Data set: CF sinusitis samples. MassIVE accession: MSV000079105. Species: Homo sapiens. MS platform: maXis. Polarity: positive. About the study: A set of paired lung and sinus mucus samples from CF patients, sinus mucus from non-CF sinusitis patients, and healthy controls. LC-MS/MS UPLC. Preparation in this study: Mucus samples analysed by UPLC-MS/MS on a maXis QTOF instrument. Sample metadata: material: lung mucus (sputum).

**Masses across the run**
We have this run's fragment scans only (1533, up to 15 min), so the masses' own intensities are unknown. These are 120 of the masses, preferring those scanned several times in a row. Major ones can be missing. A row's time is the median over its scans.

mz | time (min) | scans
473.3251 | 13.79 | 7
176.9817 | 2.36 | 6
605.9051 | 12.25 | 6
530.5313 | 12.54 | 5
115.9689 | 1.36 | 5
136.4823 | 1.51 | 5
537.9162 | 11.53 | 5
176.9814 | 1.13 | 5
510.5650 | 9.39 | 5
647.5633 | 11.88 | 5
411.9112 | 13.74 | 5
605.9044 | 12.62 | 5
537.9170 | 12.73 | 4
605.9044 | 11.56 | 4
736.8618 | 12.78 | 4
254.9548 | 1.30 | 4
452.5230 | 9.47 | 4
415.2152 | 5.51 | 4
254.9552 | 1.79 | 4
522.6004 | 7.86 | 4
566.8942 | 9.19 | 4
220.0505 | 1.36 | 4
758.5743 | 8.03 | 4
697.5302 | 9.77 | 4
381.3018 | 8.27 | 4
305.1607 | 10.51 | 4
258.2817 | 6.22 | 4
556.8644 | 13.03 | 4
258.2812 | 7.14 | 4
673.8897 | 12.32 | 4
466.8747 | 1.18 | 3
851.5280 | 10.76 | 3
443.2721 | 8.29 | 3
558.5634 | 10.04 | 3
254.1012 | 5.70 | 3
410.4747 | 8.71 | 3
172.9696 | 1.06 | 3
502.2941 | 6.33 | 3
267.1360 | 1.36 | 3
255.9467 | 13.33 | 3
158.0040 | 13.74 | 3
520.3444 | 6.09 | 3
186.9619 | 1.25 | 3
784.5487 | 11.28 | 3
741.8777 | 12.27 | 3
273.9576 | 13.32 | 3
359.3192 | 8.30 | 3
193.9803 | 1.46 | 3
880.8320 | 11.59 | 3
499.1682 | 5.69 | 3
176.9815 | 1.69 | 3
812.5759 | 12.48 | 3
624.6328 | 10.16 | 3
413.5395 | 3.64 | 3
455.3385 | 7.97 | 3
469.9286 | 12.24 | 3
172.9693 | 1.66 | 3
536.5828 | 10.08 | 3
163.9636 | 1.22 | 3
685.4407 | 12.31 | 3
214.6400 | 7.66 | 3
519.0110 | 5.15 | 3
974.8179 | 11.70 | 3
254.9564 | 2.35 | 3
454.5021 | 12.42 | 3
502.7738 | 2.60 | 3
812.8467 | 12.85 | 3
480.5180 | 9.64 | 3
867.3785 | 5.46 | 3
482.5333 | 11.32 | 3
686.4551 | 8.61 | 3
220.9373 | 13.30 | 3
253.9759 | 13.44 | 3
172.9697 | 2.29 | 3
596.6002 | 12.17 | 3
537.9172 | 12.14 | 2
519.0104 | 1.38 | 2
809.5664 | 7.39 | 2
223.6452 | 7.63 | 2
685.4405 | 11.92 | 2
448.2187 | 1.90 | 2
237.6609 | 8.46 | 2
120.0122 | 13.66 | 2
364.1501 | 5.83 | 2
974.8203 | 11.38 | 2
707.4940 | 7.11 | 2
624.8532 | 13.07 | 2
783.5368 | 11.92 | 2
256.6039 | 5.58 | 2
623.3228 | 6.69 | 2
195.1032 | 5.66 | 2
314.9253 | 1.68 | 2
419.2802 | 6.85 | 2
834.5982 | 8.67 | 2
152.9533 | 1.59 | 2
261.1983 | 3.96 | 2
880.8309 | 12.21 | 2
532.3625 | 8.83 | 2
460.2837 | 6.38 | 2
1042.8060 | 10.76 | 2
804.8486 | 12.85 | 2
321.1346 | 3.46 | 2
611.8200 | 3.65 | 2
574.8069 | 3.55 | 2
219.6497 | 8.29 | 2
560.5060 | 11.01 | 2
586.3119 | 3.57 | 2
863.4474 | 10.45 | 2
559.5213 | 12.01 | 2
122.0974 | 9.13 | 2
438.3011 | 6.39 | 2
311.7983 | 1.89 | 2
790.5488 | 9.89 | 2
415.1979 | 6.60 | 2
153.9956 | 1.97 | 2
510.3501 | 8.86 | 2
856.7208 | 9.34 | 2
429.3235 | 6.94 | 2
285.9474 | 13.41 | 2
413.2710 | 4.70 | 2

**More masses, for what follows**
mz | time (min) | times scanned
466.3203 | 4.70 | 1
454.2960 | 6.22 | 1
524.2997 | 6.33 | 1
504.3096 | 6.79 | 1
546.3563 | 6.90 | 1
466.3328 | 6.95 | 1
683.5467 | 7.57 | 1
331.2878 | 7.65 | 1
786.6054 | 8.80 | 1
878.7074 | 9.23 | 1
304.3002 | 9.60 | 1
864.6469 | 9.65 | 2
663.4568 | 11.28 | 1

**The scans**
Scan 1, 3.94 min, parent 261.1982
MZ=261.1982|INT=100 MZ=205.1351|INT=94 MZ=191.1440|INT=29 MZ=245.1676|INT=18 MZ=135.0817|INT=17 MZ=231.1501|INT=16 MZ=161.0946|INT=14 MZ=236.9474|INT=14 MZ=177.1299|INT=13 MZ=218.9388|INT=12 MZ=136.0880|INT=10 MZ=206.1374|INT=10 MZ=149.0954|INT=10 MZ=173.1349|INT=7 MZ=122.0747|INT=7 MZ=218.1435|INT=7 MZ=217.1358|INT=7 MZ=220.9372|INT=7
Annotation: Assigned product ions: 205.1351 C12H17N2O+, 191.1440 C13H19O+, 135.0817 C9H11O+. [M+H]+ of C16H24N2O; best candidate, uncertain: Oxymetazoline, Cc1cc(C(C)(C)C)c(O)c(C)c1CC1=NCCN1. Estimated probability 0.62. Likely class: Benzene and substituted derivatives.
Chance of each structure for C16H24N2O [M+H]+:
62% Oxymetazoline, Cc1cc(C(C)(C)C)c(O)c(C)c1CC1=NCCN1
4% Cc1cc(CC(C)C)c(O)c(C)c1CC1=NCCN1
34% none of these

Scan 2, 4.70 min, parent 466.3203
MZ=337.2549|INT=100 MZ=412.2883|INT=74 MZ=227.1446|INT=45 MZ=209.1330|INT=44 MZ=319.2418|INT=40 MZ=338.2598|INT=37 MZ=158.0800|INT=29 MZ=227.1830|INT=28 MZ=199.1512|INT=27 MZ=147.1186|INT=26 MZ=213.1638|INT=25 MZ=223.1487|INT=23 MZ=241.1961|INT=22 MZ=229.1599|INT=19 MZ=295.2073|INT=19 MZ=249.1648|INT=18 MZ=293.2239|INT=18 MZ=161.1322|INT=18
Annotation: Peaks explained: 412.2883 C26H38NO3+, 337.2549 C24H33O+. Likely glycocholic acid, CC(CCC(=O)NCC(=O)O)C1CCC2C3C(O)CC4CC(O)CCC4(C)C3CC(O)C12C (C26H43NO6, [M+H]+).

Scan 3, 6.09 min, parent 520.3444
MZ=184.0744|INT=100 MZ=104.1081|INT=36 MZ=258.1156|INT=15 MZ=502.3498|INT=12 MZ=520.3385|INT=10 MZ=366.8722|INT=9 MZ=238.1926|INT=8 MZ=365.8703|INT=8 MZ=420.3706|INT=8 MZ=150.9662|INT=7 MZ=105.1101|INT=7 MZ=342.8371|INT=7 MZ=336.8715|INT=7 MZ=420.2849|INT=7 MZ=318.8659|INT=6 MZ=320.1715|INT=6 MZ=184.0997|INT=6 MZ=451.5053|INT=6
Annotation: Fragments: 184.0744 C5H15NO4P+, 104.1081 C5H14NO+. [M+H]+ of LPC 18:2, C26H50NO7P (rule-based lipid annotation).

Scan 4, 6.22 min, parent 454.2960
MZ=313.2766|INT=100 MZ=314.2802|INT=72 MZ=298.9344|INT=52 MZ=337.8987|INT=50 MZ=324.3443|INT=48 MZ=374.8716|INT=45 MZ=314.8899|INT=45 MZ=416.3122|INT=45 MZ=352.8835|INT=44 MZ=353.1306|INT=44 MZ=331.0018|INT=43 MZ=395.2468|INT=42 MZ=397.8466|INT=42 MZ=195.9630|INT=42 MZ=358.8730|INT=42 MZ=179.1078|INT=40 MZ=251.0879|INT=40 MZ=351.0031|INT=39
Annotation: Peaks explained: 313.2766 C19H37O3+, 179.1078 C11H15O2+. Level 3: LPE 16:0 | C21H44NO7P | [M+H]+.

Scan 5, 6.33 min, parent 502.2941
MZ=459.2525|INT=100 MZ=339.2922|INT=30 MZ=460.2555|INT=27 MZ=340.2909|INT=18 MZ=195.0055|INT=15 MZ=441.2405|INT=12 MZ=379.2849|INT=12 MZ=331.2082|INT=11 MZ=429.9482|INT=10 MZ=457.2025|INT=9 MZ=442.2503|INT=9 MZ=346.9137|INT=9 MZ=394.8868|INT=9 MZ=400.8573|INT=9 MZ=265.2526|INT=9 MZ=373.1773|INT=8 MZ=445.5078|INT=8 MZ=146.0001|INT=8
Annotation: Fragment formulas: 459.2525 C21H41NaO7P+, 339.2922 C21H39O3+. Likely the lipid LPE 18:1 (C23H46NO7P, [M+Na]+). Estimated probability 0.74.

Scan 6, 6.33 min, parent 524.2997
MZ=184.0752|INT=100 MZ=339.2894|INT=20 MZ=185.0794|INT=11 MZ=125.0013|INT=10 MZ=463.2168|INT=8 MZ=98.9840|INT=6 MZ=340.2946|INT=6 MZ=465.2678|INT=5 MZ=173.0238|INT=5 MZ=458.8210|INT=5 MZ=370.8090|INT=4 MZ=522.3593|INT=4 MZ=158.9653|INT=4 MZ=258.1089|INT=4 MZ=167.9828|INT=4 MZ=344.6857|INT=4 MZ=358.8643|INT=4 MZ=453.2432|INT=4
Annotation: Tentatively the lipid LPS 18:1 (C24H46NO9P, [M+H]+). A better scan would help confirm this. Estimated probability 0.58.

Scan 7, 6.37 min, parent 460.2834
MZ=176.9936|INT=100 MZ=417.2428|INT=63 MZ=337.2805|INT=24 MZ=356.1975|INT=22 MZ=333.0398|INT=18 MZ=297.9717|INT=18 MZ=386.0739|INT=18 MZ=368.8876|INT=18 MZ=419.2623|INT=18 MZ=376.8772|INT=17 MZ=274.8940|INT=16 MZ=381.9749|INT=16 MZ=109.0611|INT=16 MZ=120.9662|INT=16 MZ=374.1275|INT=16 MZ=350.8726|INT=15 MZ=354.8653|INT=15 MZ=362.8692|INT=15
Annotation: Peaks explained: 356.1975 C16H32NNaO4P+, 176.9936 C3H7NaO5P+. Tentatively the lipid LPE O-16:1 (C21H44NO6P, [M+Na]+). Some main peaks are unassigned, so the spectrum may be mixed.

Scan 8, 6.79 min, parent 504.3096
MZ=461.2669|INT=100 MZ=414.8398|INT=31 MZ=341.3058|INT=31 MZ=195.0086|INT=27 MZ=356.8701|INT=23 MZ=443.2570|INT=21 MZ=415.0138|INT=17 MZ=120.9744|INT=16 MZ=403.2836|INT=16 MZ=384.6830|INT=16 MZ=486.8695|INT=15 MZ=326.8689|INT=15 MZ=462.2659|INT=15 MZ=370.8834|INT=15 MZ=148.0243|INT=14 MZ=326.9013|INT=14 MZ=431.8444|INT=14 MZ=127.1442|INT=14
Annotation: Assigned ions: 461.2669 C21H43NaO7P+, 443.2570 C21H41NaO6P+, 341.3058 C21H41O3+. Tentatively the lipid LPE 18:0 (C23H48NO7P, [M+Na]+). Some main peaks are unassigned, so the spectrum may be mixed.

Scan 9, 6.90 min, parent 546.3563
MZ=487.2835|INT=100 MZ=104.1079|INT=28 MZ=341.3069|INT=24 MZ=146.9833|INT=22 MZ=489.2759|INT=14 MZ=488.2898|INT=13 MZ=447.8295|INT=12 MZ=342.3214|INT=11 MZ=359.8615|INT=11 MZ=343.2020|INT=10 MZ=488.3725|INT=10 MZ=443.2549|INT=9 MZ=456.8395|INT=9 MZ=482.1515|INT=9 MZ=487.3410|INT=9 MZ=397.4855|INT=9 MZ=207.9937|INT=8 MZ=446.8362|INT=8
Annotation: Fragment formulas: 487.2835 C23H45NaO7P+, 443.2549 C21H41NaO6P+, 343.2020 C16H33NaO4P+, 341.3069 C21H41O3+, 146.9833 C2H5NaO4P+, 104.1079 C5H14NO+. Likely the lipid LPC 18:0 (C26H54NO7P, [M+Na]+). Estimated probability 0.77.

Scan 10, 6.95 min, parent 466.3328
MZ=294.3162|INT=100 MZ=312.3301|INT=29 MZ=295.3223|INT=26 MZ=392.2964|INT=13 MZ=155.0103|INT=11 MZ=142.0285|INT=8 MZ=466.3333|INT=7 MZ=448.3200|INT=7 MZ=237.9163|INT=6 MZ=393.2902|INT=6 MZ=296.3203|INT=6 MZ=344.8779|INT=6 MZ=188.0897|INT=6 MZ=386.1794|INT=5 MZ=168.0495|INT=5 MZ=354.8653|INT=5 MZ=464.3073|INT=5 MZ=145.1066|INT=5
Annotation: Tentatively the lipid LPE O-18:1 (C23H48NO6P, [M+H]+). A better scan would help confirm this. Estimated probability 0.68.

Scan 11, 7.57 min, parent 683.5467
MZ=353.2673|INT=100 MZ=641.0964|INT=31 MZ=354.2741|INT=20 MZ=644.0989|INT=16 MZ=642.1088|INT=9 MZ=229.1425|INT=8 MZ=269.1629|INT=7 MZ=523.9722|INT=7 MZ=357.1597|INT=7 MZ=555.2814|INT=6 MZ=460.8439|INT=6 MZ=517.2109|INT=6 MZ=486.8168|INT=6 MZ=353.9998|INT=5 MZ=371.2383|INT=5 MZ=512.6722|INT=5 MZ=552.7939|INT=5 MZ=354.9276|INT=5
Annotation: Tentatively the lipid MG 16:0 (C19H38O4, [2M+Na]+). This ion alone may not settle the call. Estimated probability 0.50.

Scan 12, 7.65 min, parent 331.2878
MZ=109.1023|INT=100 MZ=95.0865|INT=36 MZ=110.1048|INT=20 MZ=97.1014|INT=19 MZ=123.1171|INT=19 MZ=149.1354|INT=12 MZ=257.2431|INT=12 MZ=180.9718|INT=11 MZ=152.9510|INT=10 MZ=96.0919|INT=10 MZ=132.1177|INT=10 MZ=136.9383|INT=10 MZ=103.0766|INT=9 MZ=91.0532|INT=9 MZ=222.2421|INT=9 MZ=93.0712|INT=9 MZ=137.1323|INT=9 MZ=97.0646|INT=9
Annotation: Fragment formulas: 123.1171 C9H15+, 109.1023 C8H13+, 97.1014 C7H13+, 95.0865 C7H11+. Tentatively the lipid MG 16:0 (C19H38O4, [M+H]+). Estimated probability 0.57.

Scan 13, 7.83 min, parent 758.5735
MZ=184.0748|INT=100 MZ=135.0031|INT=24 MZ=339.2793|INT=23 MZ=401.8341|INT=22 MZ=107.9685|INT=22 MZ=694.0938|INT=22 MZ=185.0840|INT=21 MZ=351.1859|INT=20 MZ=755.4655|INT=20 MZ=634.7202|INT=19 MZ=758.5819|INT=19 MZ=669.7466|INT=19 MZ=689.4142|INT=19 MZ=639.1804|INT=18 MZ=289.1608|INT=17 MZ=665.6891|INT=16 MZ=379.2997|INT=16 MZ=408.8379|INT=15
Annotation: Assigned ions: 289.1608 C21H21O+, 184.0748 C5H15NO4P+. Level 3: PC 34:2 | C42H80NO8P | [M+H]+.

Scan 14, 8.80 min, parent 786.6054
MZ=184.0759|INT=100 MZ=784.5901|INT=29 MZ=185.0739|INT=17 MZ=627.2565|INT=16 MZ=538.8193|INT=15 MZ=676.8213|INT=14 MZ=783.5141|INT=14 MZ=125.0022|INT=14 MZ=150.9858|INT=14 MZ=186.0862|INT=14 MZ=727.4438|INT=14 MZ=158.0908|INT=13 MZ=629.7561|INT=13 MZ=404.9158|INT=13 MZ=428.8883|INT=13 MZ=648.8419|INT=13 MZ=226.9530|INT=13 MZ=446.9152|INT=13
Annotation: Level 3: PC 36:2 | C44H84NO8P | [M+H]+.

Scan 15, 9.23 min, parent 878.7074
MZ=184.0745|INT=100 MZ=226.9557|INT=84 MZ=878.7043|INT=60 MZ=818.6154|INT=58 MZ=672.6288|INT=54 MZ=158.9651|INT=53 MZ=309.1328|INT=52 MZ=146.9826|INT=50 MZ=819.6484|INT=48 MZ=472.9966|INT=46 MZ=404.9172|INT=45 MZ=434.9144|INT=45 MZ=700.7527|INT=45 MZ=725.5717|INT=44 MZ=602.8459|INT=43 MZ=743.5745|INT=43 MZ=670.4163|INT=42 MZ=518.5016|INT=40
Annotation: Tentatively the lipid PC O-44:5 (C52H96NO7P, [M+H]+). Some main peaks are unassigned, so the spectrum may be mixed.

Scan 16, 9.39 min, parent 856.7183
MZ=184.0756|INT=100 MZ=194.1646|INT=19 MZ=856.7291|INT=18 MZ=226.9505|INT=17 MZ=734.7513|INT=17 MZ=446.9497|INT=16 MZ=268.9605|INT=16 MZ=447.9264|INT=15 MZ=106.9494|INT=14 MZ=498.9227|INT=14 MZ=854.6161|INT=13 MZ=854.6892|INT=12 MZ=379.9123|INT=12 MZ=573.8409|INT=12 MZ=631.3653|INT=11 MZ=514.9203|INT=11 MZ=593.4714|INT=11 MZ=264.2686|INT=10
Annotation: [M+H]+ of PC O-42:2, C50H98NO7P (rule-based lipid annotation).

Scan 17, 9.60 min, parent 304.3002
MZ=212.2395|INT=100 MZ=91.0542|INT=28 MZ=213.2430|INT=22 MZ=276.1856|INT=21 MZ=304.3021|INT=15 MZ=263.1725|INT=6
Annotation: Fragments: 212.2395 C14H30N+, 91.0542 C7H7+. [M]+ of C21H38N: Benzododecinium, CCCCCCCCCCCC[N+](C)(C)Cc1ccccc1, or an isomer much like it. Estimated probability 0.94. Likely class: Benzene and substituted derivatives.
Chance of each structure for C21H38N [M]+:
48% Benzododecinium, CCCCCCCCCCCC[N+](C)(C)Cc1ccccc1
52% none of these

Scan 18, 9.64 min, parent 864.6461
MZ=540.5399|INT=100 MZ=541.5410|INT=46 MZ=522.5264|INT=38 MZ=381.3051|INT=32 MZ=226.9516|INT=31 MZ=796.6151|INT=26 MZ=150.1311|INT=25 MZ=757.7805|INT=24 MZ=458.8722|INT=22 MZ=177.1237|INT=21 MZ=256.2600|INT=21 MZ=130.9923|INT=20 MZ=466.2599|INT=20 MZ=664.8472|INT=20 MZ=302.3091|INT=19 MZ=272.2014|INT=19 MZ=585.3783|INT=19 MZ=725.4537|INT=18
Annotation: Likely the lipid Hex2Cer 34:0;O2 (C46H89NO13, [M+H]+). Some main peaks are unassigned, so the spectrum may be mixed.

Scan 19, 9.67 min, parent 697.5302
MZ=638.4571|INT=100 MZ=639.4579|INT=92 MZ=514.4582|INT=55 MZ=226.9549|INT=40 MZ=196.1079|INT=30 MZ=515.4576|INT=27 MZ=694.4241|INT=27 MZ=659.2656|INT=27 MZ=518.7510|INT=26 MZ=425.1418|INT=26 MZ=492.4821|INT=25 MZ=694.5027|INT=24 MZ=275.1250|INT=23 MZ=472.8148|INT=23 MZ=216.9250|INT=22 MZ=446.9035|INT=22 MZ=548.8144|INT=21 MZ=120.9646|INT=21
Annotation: Assigned product ions: 638.4571 C34H66NNaO6P+, 515.4576 C31H60N2NaO2+. Likely the lipid SM 32:1;O2 (C37H75N2O6P, [M+Na]+).

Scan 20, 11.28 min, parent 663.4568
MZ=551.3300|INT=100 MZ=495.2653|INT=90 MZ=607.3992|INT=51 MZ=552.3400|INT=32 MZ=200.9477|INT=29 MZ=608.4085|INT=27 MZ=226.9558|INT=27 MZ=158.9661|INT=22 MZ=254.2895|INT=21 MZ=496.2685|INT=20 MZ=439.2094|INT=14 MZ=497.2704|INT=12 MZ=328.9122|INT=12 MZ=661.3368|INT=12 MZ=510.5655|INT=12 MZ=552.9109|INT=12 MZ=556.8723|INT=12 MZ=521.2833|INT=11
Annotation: Assigned product ions: 551.3300 C34H48O4P+, 521.2833 C32H42O4P+. [M+H]+ of C42H63O4P; a weak lead is Tris(2,4-di-tert-butylphenyl)phosphate, CC(C)(C)c1ccc(OP(=O)(Oc2ccc(C(C)(C)C)cc2C(C)(C)C)Oc2ccc(C(C)(C)C)cc2C(C)(C)C)c(C(C)(C)C)c1 or something close to it. Some main peaks are unassigned, so the spectrum may be mixed.

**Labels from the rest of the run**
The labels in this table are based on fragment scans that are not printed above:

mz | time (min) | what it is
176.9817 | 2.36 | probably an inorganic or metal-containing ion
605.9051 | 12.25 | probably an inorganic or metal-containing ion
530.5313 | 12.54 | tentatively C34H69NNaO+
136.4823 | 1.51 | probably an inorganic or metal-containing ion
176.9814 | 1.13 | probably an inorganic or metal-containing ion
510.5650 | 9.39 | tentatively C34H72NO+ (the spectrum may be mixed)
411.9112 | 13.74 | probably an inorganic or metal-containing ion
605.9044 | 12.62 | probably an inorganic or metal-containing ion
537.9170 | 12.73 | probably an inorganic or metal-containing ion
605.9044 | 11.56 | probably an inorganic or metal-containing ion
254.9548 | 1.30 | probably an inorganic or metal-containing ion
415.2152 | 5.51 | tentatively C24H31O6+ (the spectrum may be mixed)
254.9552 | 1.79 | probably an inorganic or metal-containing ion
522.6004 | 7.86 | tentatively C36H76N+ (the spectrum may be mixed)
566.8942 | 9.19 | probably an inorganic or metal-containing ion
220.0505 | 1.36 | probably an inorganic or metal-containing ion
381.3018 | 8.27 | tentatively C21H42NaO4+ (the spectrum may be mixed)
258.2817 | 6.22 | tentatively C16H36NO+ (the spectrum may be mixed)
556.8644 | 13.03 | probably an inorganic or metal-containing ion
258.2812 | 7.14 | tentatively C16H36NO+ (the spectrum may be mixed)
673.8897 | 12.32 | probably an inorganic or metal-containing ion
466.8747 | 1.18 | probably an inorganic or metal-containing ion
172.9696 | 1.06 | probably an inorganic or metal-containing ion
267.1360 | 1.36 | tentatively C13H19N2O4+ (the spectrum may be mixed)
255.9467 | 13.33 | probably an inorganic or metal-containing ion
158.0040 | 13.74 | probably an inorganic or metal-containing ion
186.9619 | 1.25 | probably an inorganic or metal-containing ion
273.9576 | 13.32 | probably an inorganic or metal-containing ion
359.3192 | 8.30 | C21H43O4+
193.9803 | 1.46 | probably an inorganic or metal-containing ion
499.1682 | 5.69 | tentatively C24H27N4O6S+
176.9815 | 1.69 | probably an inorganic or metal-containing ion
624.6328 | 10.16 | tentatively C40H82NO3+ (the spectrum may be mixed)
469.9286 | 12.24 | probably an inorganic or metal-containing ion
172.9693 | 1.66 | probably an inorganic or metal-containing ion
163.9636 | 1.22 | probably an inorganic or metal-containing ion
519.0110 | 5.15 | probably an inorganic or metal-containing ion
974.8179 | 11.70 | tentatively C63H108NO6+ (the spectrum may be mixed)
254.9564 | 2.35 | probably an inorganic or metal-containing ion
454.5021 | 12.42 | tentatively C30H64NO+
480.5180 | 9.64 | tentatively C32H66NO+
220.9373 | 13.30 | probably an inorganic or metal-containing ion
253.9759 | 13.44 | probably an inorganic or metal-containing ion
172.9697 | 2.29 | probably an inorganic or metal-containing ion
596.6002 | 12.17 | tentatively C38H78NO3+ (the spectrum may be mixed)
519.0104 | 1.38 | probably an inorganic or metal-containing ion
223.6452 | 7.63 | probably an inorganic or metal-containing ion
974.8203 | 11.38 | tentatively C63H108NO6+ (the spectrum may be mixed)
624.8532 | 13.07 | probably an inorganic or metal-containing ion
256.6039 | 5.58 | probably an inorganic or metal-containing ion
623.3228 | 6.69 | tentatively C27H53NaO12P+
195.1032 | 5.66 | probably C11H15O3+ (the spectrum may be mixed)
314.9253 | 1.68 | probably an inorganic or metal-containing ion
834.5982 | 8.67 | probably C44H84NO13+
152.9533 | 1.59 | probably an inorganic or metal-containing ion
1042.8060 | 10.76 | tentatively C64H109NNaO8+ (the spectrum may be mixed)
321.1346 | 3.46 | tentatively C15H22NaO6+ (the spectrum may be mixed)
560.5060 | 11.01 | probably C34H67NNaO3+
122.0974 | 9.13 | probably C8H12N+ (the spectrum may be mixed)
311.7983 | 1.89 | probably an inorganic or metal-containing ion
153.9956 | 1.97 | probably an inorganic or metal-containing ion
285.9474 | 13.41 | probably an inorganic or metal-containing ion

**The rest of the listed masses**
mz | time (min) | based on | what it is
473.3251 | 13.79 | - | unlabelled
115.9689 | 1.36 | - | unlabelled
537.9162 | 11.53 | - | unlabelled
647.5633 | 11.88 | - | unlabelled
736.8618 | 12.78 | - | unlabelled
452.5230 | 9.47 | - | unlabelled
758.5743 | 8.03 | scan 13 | PC 34:2, C42H80NO8P [M+H]+
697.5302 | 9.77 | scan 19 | likely SM 32:1;O2, C37H75N2O6P [M+Na]+
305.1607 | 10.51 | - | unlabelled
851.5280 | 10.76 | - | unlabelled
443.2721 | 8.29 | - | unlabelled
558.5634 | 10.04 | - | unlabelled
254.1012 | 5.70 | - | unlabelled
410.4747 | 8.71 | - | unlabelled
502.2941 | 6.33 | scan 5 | likely LPE 18:1, C23H46NO7P [M+Na]+
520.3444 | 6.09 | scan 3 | LPC 18:2, C26H50NO7P [M+H]+
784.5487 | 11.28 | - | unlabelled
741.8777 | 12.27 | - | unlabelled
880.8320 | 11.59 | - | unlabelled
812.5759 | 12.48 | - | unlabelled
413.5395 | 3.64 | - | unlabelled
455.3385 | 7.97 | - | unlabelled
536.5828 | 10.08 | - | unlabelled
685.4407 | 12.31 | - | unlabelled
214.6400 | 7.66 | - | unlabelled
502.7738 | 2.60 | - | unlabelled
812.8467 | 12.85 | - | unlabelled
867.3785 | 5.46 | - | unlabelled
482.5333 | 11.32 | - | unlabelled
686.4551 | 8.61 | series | probably an ethoxylated polymer, in a series 44.026 Da apart in neutral mass
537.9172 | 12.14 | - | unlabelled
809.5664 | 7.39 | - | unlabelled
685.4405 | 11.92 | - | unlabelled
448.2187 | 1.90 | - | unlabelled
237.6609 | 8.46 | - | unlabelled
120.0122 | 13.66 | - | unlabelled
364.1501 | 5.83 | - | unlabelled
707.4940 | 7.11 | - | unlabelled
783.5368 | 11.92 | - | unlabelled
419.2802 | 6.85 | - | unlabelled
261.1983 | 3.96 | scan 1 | tentatively Oxymetazoline, C16H24N2O [M+H]+
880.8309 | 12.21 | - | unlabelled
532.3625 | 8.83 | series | probably an ethoxylated polymer, in a series 44.026 Da apart in neutral mass
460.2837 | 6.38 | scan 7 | tentatively LPE O-16:1, C21H44NO6P [M+Na]+ (the spectrum may be mixed)
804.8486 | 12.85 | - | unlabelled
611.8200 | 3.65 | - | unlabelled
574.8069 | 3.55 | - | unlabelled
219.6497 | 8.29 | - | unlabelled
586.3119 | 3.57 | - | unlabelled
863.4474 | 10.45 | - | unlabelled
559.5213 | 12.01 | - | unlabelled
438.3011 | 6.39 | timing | probably [M+H]+ of the molecule that gives 460.2837 (tentatively LPE O-16:1)
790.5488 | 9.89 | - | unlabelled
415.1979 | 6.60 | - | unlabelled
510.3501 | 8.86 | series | probably an ethoxylated polymer, in a series 44.026 Da apart in neutral mass
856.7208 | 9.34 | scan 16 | PC O-42:2, C50H98NO7P [M+H]+
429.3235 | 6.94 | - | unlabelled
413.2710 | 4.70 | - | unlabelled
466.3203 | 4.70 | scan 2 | likely glycocholic acid, C26H43NO6 [M+H]+
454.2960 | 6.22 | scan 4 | LPE 16:0, C21H44NO7P [M+H]+
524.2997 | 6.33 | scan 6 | tentatively LPS 18:1, C24H46NO9P [M+H]+
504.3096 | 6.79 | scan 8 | tentatively LPE 18:0, C23H48NO7P [M+Na]+ (the spectrum may be mixed)
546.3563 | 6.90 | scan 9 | likely LPC 18:0, C26H54NO7P [M+Na]+
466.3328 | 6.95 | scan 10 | tentatively LPE O-18:1, C23H48NO6P [M+H]+
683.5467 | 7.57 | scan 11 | tentatively MG 16:0, C19H38O4 [2M+Na]+
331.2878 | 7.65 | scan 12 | tentatively MG 16:0, C19H38O4 [M+H]+
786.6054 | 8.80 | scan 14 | PC 36:2, C44H84NO8P [M+H]+
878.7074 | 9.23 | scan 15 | tentatively PC O-44:5, C52H96NO7P [M+H]+ (the spectrum may be mixed)
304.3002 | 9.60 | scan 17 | Benzododecinium or an isomer, C21H38N [M]+, usually a lab contaminant
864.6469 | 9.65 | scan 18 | likely Hex2Cer 34:0;O2, C46H89NO13 [M+H]+ (the spectrum may be mixed)
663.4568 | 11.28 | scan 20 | tentatively Tris(2,4-di-tert-butylphenyl)phosphate or an isomer, C42H63O4P [M+H]+ (the spectrum may be mixed), usually a lab contaminant

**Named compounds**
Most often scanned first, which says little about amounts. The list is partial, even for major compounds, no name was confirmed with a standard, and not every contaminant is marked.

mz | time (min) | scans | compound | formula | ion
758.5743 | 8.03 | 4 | PC 34:2 | C42H80NO8P | [M+H]+
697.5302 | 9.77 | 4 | likely SM 32:1;O2 | C37H75N2O6P | [M+Na]+
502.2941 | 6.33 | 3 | likely LPE 18:1 | C23H46NO7P | [M+Na]+
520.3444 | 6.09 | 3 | LPC 18:2 | C26H50NO7P | [M+H]+
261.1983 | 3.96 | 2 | tentatively Oxymetazoline | C16H24N2O | [M+H]+
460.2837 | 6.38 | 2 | tentatively LPE O-16:1 (the spectrum may be mixed) | C21H44NO6P | [M+Na]+
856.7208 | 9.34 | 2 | PC O-42:2 | C50H98NO7P | [M+H]+
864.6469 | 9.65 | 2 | likely Hex2Cer 34:0;O2 (the spectrum may be mixed) | C46H89NO13 | [M+H]+
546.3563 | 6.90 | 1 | likely LPC 18:0 | C26H54NO7P | [M+Na]+
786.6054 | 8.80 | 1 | PC 36:2 | C44H84NO8P | [M+H]+
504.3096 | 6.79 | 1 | tentatively LPE 18:0 (the spectrum may be mixed) | C23H48NO7P | [M+Na]+
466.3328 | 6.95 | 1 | tentatively LPE O-18:1 | C23H48NO6P | [M+H]+
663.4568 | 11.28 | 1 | tentatively Tris(2,4-di-tert-butylphenyl)phosphate or an isomer (the spectrum may be mixed), usually a lab contaminant | C42H63O4P | [M+H]+
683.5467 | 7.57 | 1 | tentatively MG 16:0 | C19H38O4 | [2M+Na]+
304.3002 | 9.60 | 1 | Benzododecinium or an isomer, usually a lab contaminant | C21H38N | [M]+
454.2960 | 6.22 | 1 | LPE 16:0 | C21H44NO7P | [M+H]+
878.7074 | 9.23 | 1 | tentatively PC O-44:5 (the spectrum may be mixed) | C52H96NO7P | [M+H]+
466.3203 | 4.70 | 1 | likely glycocholic acid | C26H43NO6 | [M+H]+
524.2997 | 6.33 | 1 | tentatively LPS 18:1 | C24H46NO9P | [M+H]+